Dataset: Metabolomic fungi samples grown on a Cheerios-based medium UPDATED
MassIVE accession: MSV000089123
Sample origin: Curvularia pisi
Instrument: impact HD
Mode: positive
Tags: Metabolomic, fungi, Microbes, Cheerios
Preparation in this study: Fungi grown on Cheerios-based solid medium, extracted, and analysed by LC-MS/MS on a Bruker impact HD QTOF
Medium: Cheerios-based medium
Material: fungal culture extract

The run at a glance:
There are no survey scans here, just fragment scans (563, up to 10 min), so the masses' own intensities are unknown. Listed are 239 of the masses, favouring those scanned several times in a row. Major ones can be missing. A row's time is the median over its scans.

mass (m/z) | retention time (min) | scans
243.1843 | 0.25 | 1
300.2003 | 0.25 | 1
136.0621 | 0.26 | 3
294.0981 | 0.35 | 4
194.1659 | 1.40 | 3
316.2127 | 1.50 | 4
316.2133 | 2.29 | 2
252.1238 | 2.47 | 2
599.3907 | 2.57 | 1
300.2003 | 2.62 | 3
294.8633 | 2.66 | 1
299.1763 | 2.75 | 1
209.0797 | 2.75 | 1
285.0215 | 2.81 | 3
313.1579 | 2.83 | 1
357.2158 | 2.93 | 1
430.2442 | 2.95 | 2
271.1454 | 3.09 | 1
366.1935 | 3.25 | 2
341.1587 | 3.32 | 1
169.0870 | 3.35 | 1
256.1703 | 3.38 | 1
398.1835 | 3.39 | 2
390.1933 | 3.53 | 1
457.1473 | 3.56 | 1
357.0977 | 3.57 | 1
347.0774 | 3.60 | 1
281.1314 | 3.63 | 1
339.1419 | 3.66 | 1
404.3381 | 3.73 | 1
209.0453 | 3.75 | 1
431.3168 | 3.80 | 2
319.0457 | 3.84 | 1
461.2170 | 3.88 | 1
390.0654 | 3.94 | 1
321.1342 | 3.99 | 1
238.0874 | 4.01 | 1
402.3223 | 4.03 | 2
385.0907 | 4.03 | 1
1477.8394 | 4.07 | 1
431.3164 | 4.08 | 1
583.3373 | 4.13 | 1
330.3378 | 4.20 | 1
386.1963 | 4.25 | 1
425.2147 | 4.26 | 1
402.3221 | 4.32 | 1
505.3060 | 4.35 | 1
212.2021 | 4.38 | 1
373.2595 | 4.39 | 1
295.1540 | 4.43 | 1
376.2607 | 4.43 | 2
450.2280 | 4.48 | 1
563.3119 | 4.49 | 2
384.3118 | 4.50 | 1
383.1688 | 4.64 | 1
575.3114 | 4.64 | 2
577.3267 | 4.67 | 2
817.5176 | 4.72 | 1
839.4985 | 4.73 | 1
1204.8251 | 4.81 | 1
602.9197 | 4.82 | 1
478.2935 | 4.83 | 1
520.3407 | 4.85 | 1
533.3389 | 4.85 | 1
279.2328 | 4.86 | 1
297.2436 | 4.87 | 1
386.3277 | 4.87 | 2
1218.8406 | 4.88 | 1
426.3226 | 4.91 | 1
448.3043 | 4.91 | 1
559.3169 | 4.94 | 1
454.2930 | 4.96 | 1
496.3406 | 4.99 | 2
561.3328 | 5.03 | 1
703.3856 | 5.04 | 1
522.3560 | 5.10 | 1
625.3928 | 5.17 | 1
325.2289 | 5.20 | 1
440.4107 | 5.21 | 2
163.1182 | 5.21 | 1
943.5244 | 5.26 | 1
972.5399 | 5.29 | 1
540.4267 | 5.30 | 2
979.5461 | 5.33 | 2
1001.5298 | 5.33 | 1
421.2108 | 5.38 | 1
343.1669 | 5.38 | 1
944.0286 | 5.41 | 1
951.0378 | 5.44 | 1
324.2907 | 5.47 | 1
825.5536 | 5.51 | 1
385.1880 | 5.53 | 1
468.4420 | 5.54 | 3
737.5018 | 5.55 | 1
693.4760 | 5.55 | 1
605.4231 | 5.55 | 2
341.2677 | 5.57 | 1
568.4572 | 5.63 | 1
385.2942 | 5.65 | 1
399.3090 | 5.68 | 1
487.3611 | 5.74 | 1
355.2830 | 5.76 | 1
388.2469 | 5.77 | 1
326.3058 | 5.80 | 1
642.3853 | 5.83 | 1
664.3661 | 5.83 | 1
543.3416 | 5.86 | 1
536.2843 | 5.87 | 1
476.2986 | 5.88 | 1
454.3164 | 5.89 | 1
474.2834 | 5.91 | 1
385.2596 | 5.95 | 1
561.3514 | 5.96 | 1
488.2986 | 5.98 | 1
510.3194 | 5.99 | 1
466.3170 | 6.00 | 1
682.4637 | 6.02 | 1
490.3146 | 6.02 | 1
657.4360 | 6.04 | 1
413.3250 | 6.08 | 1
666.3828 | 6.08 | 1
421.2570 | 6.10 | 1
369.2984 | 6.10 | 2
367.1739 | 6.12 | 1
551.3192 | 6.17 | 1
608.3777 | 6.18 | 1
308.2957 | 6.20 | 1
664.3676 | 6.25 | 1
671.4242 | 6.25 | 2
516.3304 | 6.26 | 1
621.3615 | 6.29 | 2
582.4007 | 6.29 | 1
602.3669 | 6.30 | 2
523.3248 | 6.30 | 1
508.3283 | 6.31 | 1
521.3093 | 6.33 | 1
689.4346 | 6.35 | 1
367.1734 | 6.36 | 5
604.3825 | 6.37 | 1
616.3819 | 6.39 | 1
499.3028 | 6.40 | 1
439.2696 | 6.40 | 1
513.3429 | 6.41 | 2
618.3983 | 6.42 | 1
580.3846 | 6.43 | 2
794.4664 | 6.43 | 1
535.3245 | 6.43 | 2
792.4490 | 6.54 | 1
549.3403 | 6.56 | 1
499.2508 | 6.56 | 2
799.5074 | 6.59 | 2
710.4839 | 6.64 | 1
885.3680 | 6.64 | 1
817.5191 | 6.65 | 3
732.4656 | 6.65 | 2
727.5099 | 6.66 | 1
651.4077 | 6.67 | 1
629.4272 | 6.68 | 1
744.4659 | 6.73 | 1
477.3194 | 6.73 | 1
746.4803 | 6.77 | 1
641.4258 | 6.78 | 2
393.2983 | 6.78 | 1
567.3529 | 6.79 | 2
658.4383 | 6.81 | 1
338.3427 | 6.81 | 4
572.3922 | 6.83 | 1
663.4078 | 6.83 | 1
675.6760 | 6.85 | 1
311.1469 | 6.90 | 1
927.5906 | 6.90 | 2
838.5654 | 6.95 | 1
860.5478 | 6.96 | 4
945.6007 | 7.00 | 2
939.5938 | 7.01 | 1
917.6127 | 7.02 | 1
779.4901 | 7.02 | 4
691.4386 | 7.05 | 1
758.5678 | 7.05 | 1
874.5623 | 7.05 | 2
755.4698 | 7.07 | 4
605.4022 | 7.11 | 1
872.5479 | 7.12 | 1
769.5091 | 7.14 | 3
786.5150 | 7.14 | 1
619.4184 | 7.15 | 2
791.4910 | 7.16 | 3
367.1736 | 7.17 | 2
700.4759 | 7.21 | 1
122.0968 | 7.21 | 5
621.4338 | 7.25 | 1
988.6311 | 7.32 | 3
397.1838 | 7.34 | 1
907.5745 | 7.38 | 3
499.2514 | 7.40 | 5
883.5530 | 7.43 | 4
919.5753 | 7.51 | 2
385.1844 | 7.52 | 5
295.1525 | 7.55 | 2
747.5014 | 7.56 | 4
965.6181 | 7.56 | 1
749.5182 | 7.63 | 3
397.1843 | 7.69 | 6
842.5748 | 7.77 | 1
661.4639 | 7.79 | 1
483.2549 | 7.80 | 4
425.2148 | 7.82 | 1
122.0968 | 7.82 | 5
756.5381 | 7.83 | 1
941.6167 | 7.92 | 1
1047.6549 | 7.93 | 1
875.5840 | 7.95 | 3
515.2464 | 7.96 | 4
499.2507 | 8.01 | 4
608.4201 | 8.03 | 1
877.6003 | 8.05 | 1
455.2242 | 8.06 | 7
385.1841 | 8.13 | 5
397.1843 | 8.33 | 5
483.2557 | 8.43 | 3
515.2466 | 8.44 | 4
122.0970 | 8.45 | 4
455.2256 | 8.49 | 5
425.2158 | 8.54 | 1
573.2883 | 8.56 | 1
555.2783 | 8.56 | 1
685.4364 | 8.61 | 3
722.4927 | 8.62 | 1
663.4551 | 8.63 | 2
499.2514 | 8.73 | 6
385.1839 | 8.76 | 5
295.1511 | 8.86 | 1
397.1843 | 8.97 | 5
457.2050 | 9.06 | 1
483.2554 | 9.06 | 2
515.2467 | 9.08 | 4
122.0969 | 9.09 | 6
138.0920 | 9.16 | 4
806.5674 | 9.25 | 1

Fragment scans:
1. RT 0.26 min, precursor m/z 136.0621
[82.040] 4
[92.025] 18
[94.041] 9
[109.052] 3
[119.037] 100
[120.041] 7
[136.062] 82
Level 2: Adenine | C5H5N5 | [M+H]+ | Nc1ncnc2[nH]cnc12. Class: Imidazopyrimidines.
Peak assignments:
  m/z 82.040 C3H4N3+ (C2H2N2 lost)
  m/z 92.025 C4H2N3+ (CH4N2 lost)
  m/z 94.041 C4H4N3+ (CH2N2 lost)
  m/z 109.052 C4H5N4+ (HCN lost)
  m/z 119.037 C5H3N4+ (NH3 lost)
  m/z 136.062 C5H6N5+ precursor

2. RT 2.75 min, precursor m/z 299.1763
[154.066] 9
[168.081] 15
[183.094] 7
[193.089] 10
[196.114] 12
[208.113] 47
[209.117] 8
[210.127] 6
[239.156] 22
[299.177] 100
Neutral formula C18H22N2O2 ([M+H]+); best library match Roquefortine A, SMILES CC(=O)OC1C(C)CN(C)C2Cc3c[nH]c4cccc(c34)C12. Compound class: Ergoline and derivatives.
Peak assignments:
  m/z 154.066 C11H8N+
  m/z 168.081 C12H10N+
  m/z 193.089 C14H11N+•
  m/z 196.114 C14H14N+
  m/z 208.113 C15H14N+ (C3H9NO2 lost)
  m/z 239.156 C16H19N2+ (piece *C1C(C)CN(C)C2Cc3c[nH]c4cccc(c34)C12)
  m/z 299.177 C18H23N2O2+ precursor

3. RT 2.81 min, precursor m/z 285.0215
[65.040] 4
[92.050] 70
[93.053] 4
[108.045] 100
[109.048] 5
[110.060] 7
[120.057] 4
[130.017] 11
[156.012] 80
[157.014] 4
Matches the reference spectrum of Sulfachloropyridazine. Formula C10H9ClN4O2S, ion [M+H]+, structure Nc1ccc(S(=O)(=O)Nc2ccc(Cl)nn2)cc1. Class: Benzenoids / Benzene and substituted derivatives.
Peak assignments:
  m/z 92.050 C6H6N+ (piece *c1ccc(N)cc1)
  m/z 108.045 C6H6NO+
  m/z 110.060 C6H8NO+
  m/z 120.057 C6H6N3+
  m/z 130.017 C4H5ClN3+ (piece *Nc1ccc(Cl)nn1)
  m/z 156.012 C6H6NO2S+ (piece *S(=O)(=O)c1ccc(N)cc1)

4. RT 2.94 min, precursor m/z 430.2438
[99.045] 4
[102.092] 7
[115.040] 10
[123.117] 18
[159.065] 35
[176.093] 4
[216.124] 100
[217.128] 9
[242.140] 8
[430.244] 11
Likely COC(=O)CCC(=O)OCCN1C(C)(C)CC(OC(=O)CCC(=O)OC)CC1(C)C (C21H35NO8, [M+H]+). Likely class: Carboxylic acids and derivatives.
Peak assignments:
  m/z 99.045 C5H7O2+
  m/z 102.092 C5H12NO+
  m/z 115.040 C5H7O3+ (piece *C(=O)CCC(=O)OC)
  m/z 123.117 C9H15+
  m/z 159.065 C7H11O4+ (piece *CCOC(=O)CCC(=O)OC)
  m/z 216.124 C10H18NO4+
  m/z 242.140 C12H20NO4+
  m/z 430.244 C21H36NO8+ precursor
Structure candidates for C21H35NO8 [M+H]+, most likely first:
  COC(=O)CCC(=O)OCCN1C(C)(C)CC(OC(=O)CCC(=O)OC)CC1(C)C 0.78
  something else 0.22

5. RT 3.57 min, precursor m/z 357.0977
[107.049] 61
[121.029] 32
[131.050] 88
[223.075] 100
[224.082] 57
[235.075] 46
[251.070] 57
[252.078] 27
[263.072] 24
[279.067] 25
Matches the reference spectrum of Butyrolactone II. Formula C19H16O7, ion [M+H]+, structure COC(=O)C1(Cc2ccc(O)cc2)OC(=O)C(O)=C1c1ccc(O)cc1. Ambiguous: COC(=O)C1(Cc2ccc(O)cc2)OC(=O)C(=O)C1c1ccc(O)cc1 fits too. Belongs to Lipids and lipid-like molecules > Fatty Acyls.
Peak assignments:
  m/z 107.049 C7H7O+
  m/z 121.029 C7H5O2+
  m/z 131.050 C9H7O+
  m/z 223.075 C15H11O2+
  m/z 252.078 C16H12O3+•
  m/z 263.072 C17H11O3+ (C2H6O4 lost)
  m/z 279.067 C17H11O4+ (C2H6O3 lost)

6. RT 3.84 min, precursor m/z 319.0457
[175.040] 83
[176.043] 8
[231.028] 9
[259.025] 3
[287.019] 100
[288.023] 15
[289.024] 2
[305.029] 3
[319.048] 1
[M+H]+ of C15H10O8; best candidate, uncertain: Lateropyrone, COC(=O)c1oc(=O)c2c(O)c3c(=O)cc(C)oc3cc2c1O. Likely class: Benzopyrans.
Peak assignments:
  m/z 175.040 C10H7O3+
  m/z 319.048 C15H11O8+ precursor
Structure candidates for C15H10O8 [M+H]+, most likely first:
  Lateropyrone, COC(=O)c1oc(=O)c2c(O)c3c(=O)cc(C)oc3cc2c1O 0.61
  COC(=O)c1c(C)c2c(=O)cc(O)c3c(O)oc(O)c(c1=O)c32 0.25
  something else 0.14

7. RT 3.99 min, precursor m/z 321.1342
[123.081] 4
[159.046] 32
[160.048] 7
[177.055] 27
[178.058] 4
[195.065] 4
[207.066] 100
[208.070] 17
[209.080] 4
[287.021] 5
Putatively mycophenolic acid (C17H20O6, [M+H]+): COc1c(C)c2c(c(O)c1CC=C(C)CCC(=O)O)C(=O)OC2. (Organoheterocyclic compounds > Isocoumarans).
Peak assignments:
  m/z 159.046 C10H7O2+
  m/z 177.055 C10H9O3+
  m/z 207.066 C11H11O4+ (piece *Cc1c(O)c2c(c(C)c1OC)COC2=O)

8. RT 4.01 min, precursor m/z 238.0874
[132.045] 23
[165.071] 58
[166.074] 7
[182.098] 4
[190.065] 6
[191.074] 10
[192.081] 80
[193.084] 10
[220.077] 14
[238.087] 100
[M+H]+ of Viridicatin (C15H11NO2); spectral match. O=c1[nH]c2ccccc2c(-c2ccccc2)c1O The spectrum does not separate it from O=c1[nH]c2ccccc2c(O)c1-c1ccccc1. Compound class: Organoheterocyclic compounds > Quinolines and derivatives.
Peak assignments:
  m/z 132.045 C8H6NO+
  m/z 165.071 C13H9+ (C2H3NO2 lost)
  m/z 182.098 C13H12N+ (C2O2 lost)
  m/z 192.081 C14H10N+ (CH2O2 lost)
  m/z 220.077 C15H10NO+ (H2O lost)
  m/z 238.087 C15H12NO2+ precursor

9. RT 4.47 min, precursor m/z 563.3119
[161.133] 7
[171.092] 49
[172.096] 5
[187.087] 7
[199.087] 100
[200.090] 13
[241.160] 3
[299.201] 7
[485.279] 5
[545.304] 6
[M+H]+, C33H42N2O6, C12CC3(OC1(C)CCC1C4(C)C=CC(=O)OC(C)(C)C4CC(OC(C)=O)C21C)c1ccccc1N1C(=O)C(C)NC13, Teraspiridole A [level 2]. Class: Organoheterocyclic compounds / Naphthofurans.
Peak assignments:
  m/z 161.133 C12H17+
  m/z 171.092 C11H11N2+
  m/z 187.087 C11H11N2O+
  m/z 199.087 C12H11N2O+
  m/z 241.160 C17H21O+
  m/z 299.201 C20H27O2+
  m/z 545.304 C33H41N2O5+ (H2O lost)

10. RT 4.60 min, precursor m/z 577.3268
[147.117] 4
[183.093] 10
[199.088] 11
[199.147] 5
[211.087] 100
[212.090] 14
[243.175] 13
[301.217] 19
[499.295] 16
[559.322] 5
Neutral formula C34H44N2O6 ([M+H]+); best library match Teraspiridole D 130092, SMILES CC(=O)OC1CC2C(C)(C)OC(=O)CCC2(C)C2CCC3(C)OC4(CC3C12C)c1ccccc1N1C(=O)C2(CC2)NC14. Isomers are not excluded. Class: Organoheterocyclic compounds / Naphthofurans.
Peak assignments:
  m/z 147.117 C11H15+
  m/z 183.093 C12H11N2+
  m/z 199.088 C12H11N2O+
  m/z 211.087 C13H11N2O+
  m/z 243.175 C17H23O+
  m/z 301.217 C20H29O2+
  m/z 559.322 C34H43N2O5+ (H2O lost)

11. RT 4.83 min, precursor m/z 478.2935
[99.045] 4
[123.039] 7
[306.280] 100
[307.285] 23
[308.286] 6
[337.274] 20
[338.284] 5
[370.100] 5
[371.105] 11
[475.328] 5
Likely the lipid LPE 18:2 (C23H44NO7P, [M+H]+).
Peak assignments:
  m/z 99.045 C5H7O2+
  m/z 306.280 C20H36NO+
  m/z 337.274 C21H37O3+
  m/z 338.284 C17H41NO3P+

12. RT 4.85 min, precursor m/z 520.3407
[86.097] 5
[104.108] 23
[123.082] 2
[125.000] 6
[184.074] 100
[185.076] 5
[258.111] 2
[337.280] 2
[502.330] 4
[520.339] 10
lysophosphatidylcholine; LPC 18:2; C26H50NO7P; [M+H]+.
Peak assignments:
  m/z 86.097 C5H12N+
  m/z 104.108 C5H14NO+
  m/z 125.000 C2H6O4P+
  m/z 184.074 C5H15NO4P+
  m/z 520.339 C26H51NO7P+ precursor

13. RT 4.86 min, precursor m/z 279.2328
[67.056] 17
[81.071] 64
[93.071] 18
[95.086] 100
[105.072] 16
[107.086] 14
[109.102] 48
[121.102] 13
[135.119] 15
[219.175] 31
Likely the lipid FA 18:3 (C18H30O2, [M+H]+).
Peak assignments:
  m/z 93.071 C7H9+
  m/z 95.086 C7H11+
  m/z 107.086 C8H11+
  m/z 109.102 C8H13+
  m/z 121.102 C9H13+
  m/z 219.175 C15H23O+ (C3H8O lost)

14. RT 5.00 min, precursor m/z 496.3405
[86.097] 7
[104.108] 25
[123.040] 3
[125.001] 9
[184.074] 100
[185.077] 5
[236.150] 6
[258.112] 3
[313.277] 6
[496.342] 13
Lipid: LPC 16:0 (C24H50NO7P, [M+H]+). The spectrum gives chain length, not branching or attachment site.
Peak assignments:
  m/z 86.097 C5H12N+
  m/z 104.108 C5H14NO+
  m/z 125.001 C2H6O4P+
  m/z 184.074 C5H15NO4P+
  m/z 496.342 C24H51NO7P+ precursor

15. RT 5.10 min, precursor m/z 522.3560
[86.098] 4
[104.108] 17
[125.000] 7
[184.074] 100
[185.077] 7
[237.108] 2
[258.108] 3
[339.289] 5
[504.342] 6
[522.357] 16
Fragments are those of a lysophosphatidylcholine. Mass fits LPC 18:1, C26H52NO7P, as [M+H]+.
Peak assignments:
  m/z 104.108 C5H14NO+
  m/z 125.000 C2H6O4P+
  m/z 184.074 C5H15NO4P+
  m/z 339.289 C21H39O3+
  m/z 522.357 C26H53NO7P+ precursor

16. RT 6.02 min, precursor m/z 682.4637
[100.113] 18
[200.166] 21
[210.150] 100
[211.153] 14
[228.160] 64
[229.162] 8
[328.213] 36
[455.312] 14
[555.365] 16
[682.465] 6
Enniatin A, C36H63N3O9, [M+H]+, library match (level 2). SMILES CCC(C)C1C(=O)OC(C(C)C)C(=O)N(C)C(C(C)CC)C(=O)OC(C(C)C)C(=O)N(C)C(C(C)CC)C(=O)OC(C(C)C)C(=O)N1C Isomers are not excluded. (Peptidomimetics).
Peak assignments:
  m/z 100.113 C6H14N+
  m/z 200.166 C11H22NO2+
  m/z 210.150 C12H20NO2+
  m/z 228.160 C12H22NO3+
  m/z 328.213 C17H30NO5+
  m/z 455.312 C24H43N2O6+
  m/z 555.365 C29H51N2O8+
  m/z 682.465 C36H64N3O9+ precursor

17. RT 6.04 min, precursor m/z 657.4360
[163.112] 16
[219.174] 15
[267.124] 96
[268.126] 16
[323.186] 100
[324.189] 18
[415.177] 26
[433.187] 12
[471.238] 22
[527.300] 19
[M+H]+ of C39H60O8; best candidate, uncertain: CC(C)(C)c1cc(CCC(=O)OCC(CO)(CO)COC(=O)CCc2cc(C(C)(C)C)c(O)c(C(C)(C)C)c2)cc(C(C)(C)C)c1O. Likely class: Benzene and substituted derivatives.
Peak assignments:
  m/z 163.112 C11H15O+
  m/z 267.124 C14H19O5+
  m/z 323.186 C18H27O5+
  m/z 415.177 C23H27O7+
  m/z 433.187 C23H29O8+
  m/z 471.238 C27H35O7+
  m/z 527.300 C31H43O7+
Structure candidates for C39H60O8 [M+H]+, most likely first:
  CC(C)(C)c1cc(CCC(=O)OCC(CO)(CO)COC(=O)CCc2cc(C(C)(C)C)c(O)c(C(C)(C)C)c2)cc(C(C)(C)C)c1O 0.64
  CC(C)(C)c1cc(CCC(=O)OCC(C)(COC(=O)CCc2cc(C(C)(C)C)c(O)c(C(C)(C)C)c2)C(O)O)cc(C(C)(C)C)c1O 0.07
  something else 0.29

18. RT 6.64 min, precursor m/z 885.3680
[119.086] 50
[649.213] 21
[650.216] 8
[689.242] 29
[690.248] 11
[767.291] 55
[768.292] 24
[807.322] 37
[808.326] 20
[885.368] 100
[M+H]+ of C53H58O8P2; best candidate, uncertain: CC(C)(c1ccccc1)c1ccc(OP2(=O)OCC3(CO2)COP(=O)(Oc2ccc(C(C)(C)c4ccccc4)cc2C(C)(C)c2ccccc2)OC3)c(C(C)(C)c2ccccc2)c1.
Peak assignments:
  m/z 119.086 C9H11+
  m/z 649.213 C35H39O8P2+
  m/z 689.242 C38H43O8P2+
  m/z 807.322 C47H53O8P2+ (C6H6 lost)
  m/z 885.368 C53H59O8P2+ precursor
Structure candidates for C53H58O8P2 [M+H]+, most likely first:
  CC(C)(c1ccccc1)c1ccc(OP2(=O)OCC3(CO2)COP(=O)(Oc2ccc(C(C)(C)c4ccccc4)cc2C(C)(C)c2ccccc2)OC3)c(C(C)(C)c2ccccc2)c1 0.55
  something else 0.45

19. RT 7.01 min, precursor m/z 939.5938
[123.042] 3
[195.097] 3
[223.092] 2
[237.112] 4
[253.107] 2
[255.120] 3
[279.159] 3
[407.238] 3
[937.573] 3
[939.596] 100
[M+Na]+ of C56H84O10; best candidate, uncertain: CC(C)(C)c1cc(CCC(=O)OCC(CO)(COC(=O)CCc2cc(C(C)(C)C)c(O)c(C(C)(C)C)c2)COC(=O)CCc2cc(C(C)(C)C)c(O)c(C(C)(C)C)c2)cc(C(C)(C)C)c1O. This ion alone may not settle the call.
Peak assignments:
  m/z 253.107 C13H17O5+
  m/z 279.159 C14H24NaO4+
  m/z 939.596 C56H84NaO10+ precursor

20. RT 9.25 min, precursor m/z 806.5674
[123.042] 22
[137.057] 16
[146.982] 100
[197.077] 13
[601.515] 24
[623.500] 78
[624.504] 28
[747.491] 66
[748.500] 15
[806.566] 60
A weak lead: PC O-36:4;O, C44H82NO8P, [M+Na]+.
Peak assignments:
  m/z 146.982 C2H5NaO4P+
  m/z 806.566 C44H82NNaO8P+ precursor

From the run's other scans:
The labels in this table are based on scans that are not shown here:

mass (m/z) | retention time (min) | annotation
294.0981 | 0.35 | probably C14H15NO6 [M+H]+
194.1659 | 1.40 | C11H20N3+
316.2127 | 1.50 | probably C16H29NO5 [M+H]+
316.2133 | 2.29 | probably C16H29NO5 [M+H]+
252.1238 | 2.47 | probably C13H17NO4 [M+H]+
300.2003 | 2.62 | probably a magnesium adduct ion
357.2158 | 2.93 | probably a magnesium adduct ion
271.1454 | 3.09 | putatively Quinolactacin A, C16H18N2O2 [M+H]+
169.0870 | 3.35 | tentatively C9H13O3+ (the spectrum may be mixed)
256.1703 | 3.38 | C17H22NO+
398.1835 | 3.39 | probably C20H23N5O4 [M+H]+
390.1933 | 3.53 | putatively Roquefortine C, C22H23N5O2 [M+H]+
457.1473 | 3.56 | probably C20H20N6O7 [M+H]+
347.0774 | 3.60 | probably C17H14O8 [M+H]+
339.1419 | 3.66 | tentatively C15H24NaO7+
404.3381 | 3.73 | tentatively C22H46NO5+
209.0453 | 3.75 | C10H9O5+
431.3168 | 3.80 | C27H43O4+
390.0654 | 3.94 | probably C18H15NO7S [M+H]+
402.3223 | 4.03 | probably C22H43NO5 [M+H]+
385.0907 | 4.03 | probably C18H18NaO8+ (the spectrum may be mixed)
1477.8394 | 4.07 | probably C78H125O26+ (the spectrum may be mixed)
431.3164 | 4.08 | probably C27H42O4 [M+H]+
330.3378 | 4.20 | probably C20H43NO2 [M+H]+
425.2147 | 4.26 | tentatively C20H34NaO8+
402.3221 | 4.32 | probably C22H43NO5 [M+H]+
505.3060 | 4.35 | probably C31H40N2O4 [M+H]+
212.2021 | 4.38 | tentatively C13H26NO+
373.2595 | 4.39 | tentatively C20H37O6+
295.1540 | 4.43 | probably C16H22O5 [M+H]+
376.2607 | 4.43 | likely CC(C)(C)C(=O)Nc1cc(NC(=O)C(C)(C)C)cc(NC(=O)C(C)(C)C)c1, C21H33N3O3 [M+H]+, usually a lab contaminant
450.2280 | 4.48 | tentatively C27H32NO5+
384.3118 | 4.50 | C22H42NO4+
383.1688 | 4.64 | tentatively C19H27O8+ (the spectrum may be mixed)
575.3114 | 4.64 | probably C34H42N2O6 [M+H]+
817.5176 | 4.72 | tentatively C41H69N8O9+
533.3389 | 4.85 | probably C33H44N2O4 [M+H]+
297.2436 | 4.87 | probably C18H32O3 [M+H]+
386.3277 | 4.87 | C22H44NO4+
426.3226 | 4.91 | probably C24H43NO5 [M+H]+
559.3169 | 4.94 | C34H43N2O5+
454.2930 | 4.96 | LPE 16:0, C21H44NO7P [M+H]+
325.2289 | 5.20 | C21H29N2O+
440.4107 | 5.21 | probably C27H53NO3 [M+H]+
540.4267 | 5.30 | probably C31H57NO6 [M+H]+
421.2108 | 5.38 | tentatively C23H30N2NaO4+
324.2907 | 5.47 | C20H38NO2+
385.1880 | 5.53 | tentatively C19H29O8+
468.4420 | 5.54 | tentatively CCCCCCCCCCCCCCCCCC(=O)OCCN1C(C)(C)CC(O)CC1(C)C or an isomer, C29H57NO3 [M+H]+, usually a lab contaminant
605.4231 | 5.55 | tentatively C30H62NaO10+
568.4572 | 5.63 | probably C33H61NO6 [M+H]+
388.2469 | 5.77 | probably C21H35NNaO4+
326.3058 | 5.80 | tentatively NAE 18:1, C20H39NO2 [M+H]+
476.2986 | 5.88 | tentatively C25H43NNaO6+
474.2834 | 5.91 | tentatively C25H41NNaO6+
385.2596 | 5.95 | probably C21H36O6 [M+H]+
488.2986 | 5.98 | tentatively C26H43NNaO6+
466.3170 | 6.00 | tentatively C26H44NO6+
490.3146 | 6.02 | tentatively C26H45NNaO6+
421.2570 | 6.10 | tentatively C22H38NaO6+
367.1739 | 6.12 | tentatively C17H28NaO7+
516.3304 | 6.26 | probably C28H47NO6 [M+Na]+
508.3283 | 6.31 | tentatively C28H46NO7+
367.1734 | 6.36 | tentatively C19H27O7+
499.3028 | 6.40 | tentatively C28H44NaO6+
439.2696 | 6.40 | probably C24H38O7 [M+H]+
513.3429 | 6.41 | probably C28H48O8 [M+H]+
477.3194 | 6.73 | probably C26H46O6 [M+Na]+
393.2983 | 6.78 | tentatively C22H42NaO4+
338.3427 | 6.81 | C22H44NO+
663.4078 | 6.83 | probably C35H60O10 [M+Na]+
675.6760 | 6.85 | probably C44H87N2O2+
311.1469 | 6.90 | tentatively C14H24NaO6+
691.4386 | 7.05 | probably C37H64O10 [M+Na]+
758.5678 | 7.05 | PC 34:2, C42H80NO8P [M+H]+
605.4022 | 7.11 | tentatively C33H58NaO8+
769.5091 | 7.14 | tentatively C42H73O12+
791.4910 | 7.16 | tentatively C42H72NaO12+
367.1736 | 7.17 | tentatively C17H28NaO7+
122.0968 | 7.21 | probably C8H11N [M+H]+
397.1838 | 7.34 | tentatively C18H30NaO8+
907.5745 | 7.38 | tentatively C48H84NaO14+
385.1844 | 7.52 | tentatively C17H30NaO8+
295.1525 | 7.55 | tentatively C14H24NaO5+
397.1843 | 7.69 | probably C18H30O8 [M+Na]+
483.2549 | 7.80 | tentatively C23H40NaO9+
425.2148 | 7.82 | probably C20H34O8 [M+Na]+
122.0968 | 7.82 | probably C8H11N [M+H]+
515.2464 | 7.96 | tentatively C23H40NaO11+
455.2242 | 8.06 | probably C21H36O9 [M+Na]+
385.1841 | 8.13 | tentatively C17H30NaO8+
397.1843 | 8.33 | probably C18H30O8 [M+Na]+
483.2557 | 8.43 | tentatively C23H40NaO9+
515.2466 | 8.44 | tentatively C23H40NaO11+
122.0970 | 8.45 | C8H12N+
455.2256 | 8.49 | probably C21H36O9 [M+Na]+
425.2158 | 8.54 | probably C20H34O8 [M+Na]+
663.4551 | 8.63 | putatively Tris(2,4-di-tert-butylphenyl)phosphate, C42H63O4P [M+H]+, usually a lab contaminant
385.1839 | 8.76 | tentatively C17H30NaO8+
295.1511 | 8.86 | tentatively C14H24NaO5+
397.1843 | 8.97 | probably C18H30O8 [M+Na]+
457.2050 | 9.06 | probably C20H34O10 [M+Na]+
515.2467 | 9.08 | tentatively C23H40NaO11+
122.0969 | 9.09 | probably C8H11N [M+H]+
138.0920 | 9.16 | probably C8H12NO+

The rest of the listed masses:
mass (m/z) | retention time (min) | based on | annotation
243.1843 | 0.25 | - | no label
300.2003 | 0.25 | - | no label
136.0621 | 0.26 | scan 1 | putatively Adenine, C5H5N5 [M+H]+
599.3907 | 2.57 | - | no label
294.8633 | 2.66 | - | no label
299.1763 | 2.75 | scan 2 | putatively Roquefortine A, C18H22N2O2 [M+H]+
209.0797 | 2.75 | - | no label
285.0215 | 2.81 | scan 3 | putatively Sulfachloropyridazine, C10H9ClN4O2S [M+H]+, often an added standard
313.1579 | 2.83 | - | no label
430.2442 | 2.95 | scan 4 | likely COC(=O)CCC(=O)OCCN1C(C)(C)CC(OC(=O)CCC(=O)OC)CC1(C)C, C21H35NO8 [M+H]+, usually a lab contaminant
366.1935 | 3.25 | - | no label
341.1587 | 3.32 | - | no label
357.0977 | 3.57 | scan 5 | putatively Butyrolactone II or an isomer, C19H16O7 [M+H]+
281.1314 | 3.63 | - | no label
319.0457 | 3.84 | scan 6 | tentatively Lateropyrone, C15H10O8 [M+H]+
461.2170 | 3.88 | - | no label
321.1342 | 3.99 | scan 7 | putatively mycophenolic acid, C17H20O6 [M+H]+
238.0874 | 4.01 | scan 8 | putatively Viridicatin or an isomer, C15H11NO2 [M+H]+
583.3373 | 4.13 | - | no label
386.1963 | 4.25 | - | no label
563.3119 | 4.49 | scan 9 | putatively Teraspiridole A, C33H42N2O6 [M+H]+
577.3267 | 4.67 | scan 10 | putatively Teraspiridole D 130092, C34H44N2O6 [M+H]+
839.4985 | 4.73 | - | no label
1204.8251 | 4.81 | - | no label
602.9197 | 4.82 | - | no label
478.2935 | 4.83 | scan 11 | likely LPE 18:2, C23H44NO7P [M+H]+
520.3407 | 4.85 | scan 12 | LPC 18:2, C26H50NO7P [M+H]+
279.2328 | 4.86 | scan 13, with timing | likely FA 18:3, C18H30O2 [M+H]+, though it may just be [M+H-H2O]+ of the molecule that gives 297.2436 (C18H32O3)
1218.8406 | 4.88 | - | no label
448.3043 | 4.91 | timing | probably [M+Na]+ of the molecule that gives 426.3226 (C24H43NO5)
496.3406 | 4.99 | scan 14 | LPC 16:0, C24H50NO7P [M+H]+
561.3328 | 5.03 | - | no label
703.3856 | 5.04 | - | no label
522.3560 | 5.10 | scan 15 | LPC 18:1, C26H52NO7P [M+H]+
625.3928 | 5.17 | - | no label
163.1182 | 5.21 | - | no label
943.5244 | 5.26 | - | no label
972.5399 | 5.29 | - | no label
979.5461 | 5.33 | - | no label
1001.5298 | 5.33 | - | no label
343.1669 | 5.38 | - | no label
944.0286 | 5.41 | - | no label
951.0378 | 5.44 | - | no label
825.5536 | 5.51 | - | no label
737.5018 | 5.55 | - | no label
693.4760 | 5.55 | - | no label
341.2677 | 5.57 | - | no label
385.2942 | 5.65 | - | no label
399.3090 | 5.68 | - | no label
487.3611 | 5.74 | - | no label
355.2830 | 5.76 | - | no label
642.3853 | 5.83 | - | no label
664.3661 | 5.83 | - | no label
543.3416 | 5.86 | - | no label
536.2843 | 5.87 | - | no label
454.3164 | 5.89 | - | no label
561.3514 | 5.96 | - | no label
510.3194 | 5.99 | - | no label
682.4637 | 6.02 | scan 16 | putatively Enniatin A or an isomer, C36H63N3O9 [M+H]+
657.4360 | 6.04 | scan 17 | tentatively CC(C)(C)c1cc(CCC(=O)OCC(CO)(CO)COC(=O)CCc2cc(C(C)(C)C)c(O)c(C(C)(C)C)c2)cc(C(C)(C)C)c1O, C39H60O8 [M+H]+, usually a lab contaminant
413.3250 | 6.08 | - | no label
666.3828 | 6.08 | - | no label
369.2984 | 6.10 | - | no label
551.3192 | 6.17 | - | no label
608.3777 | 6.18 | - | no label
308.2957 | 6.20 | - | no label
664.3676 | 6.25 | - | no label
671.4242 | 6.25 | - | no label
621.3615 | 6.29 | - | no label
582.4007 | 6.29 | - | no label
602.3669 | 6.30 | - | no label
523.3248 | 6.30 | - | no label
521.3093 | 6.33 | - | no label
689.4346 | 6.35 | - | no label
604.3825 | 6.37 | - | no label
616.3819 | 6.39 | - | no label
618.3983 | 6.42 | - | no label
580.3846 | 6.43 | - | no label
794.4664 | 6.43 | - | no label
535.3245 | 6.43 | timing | probably [M+Na]+ of the molecule that gives 513.3429 (C28H48O8)
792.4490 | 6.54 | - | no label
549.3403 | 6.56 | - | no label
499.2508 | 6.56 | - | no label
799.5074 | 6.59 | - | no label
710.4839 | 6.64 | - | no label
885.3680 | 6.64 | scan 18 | tentatively CC(C)(c1ccccc1)c1ccc(OP2(=O)OCC3(CO2)COP(=O)(Oc2ccc(C(C)(C)c4ccccc4)cc2C(C)(C)c2ccccc2)OC3)c(C(C)(C)c2ccccc2)c1, C53H58O8P2 [M+H]+, usually a lab contaminant
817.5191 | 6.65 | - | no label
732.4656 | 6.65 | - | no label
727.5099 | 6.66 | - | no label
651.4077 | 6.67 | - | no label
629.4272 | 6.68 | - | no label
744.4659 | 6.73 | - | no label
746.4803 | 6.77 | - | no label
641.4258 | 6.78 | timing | probably [M+H]+ of the molecule that gives 663.4078 (C35H60O10)
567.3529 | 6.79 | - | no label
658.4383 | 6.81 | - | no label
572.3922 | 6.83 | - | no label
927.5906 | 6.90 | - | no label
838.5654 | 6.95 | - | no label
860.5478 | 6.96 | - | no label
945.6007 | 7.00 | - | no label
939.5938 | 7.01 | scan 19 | tentatively CC(C)(C)c1cc(CCC(=O)OCC(CO)(COC(=O)CCc2cc(C(C)(C)C)c(O)c(C(C)(C)C)c2)COC(=O)CCc2cc(C(C)(C)C)c(O)c(C(C)(C)C)c2)cc(C(C)(C)C)c1O, C56H84O10 [M+Na]+, usually a lab contaminant
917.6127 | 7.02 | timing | probably [M+H]+ of the molecule that gives 939.5938 (C56H84O10), usually a lab contaminant
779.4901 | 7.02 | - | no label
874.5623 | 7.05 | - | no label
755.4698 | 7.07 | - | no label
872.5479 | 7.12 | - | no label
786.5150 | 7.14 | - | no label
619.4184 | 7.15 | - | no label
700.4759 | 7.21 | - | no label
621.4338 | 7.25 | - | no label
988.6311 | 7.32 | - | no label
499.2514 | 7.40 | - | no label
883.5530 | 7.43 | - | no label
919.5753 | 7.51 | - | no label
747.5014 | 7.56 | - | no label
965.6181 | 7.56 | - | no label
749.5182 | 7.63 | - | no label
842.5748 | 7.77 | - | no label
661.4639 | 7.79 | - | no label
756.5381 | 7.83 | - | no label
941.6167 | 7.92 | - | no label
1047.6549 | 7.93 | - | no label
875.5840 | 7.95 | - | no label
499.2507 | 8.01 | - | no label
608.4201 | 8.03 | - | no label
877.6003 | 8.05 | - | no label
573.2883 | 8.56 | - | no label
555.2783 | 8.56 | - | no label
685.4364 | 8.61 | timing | probably [M+Na]+ of the molecule that gives 663.4551 (putatively Tris(2,4-di-tert-butylphenyl)phosphate), usually a lab contaminant
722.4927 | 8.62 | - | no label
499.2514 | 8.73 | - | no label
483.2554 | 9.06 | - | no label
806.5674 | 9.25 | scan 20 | tentatively PC O-36:4;O, C44H82NO8P [M+Na]+

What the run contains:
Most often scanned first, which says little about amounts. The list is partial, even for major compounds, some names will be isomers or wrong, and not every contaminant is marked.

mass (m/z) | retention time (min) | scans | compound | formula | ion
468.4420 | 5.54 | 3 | tentatively CCCCCCCCCCCCCCCCCC(=O)OCCN1C(C)(C)CC(O)CC1(C)C or an isomer, usually a lab contaminant | C29H57NO3 | [M+H]+
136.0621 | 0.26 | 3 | putatively Adenine | C5H5N5 | [M+H]+
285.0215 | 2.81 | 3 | putatively Sulfachloropyridazine, often an added standard | C10H9ClN4O2S | [M+H]+
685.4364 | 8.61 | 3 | putatively Tris(2,4-di-tert-butylphenyl)phosphate, usually a lab contaminant | C42H63O4P | probably [M+Na]+
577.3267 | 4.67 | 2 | putatively Teraspiridole D 130092 | C34H44N2O6 | [M+H]+
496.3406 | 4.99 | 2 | LPC 16:0 | C24H50NO7P | [M+H]+
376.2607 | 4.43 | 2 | likely CC(C)(C)C(=O)Nc1cc(NC(=O)C(C)(C)C)cc(NC(=O)C(C)(C)C)c1, usually a lab contaminant | C21H33N3O3 | [M+H]+
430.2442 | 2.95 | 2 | likely COC(=O)CCC(=O)OCCN1C(C)(C)CC(OC(=O)CCC(=O)OC)CC1(C)C, usually a lab contaminant | C21H35NO8 | [M+H]+
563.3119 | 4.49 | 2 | putatively Teraspiridole A | C33H42N2O6 | [M+H]+
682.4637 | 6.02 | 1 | putatively Enniatin A or an isomer | C36H63N3O9 | [M+H]+
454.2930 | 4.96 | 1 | LPE 16:0 | C21H44NO7P | [M+H]+
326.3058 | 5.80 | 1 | tentatively NAE 18:1 | C20H39NO2 | [M+H]+
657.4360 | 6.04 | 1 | tentatively CC(C)(C)c1cc(CCC(=O)OCC(CO)(CO)COC(=O)CCc2cc(C(C)(C)C)c(O)c(C(C)(C)C)c2)cc(C(C)(C)C)c1O, usually a lab contaminant | C39H60O8 | [M+H]+
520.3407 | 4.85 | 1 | LPC 18:2 | C26H50NO7P | [M+H]+
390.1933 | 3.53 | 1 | putatively Roquefortine C | C22H23N5O2 | [M+H]+
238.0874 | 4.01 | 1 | putatively Viridicatin or an isomer | C15H11NO2 | [M+H]+
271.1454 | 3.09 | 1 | putatively Quinolactacin A | C16H18N2O2 | [M+H]+
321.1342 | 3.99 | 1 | putatively mycophenolic acid | C17H20O6 | [M+H]+
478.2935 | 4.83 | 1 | likely LPE 18:2 | C23H44NO7P | [M+H]+
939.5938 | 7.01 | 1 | tentatively CC(C)(C)c1cc(CCC(=O)OCC(CO)(COC(=O)CCc2cc(C(C)(C)C)c(O)c(C(C)(C)C)c2)COC(=O)CCc2cc(C(C)(C)C)c(O)c(C(C)(C)C)c2)cc(C(C)(C)C)c1O, usually a lab contaminant | C56H84O10 | [M+Na]+
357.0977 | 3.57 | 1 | putatively Butyrolactone II or an isomer | C19H16O7 | [M+H]+
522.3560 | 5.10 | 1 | LPC 18:1 | C26H52NO7P | [M+H]+
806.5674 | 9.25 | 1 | tentatively PC O-36:4;O | C44H82NO8P | [M+Na]+
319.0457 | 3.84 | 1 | tentatively Lateropyrone | C15H10O8 | [M+H]+
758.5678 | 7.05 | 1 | PC 34:2 | C42H80NO8P | [M+H]+
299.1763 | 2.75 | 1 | putatively Roquefortine A | C18H22N2O2 | [M+H]+
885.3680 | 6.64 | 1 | tentatively CC(C)(c1ccccc1)c1ccc(OP2(=O)OCC3(CO2)COP(=O)(Oc2ccc(C(C)(C)c4ccccc4)cc2C(C)(C)c2ccccc2)OC3)c(C(C)(C)c2ccccc2)c1, usually a lab contaminant | C53H58O8P2 | [M+H]+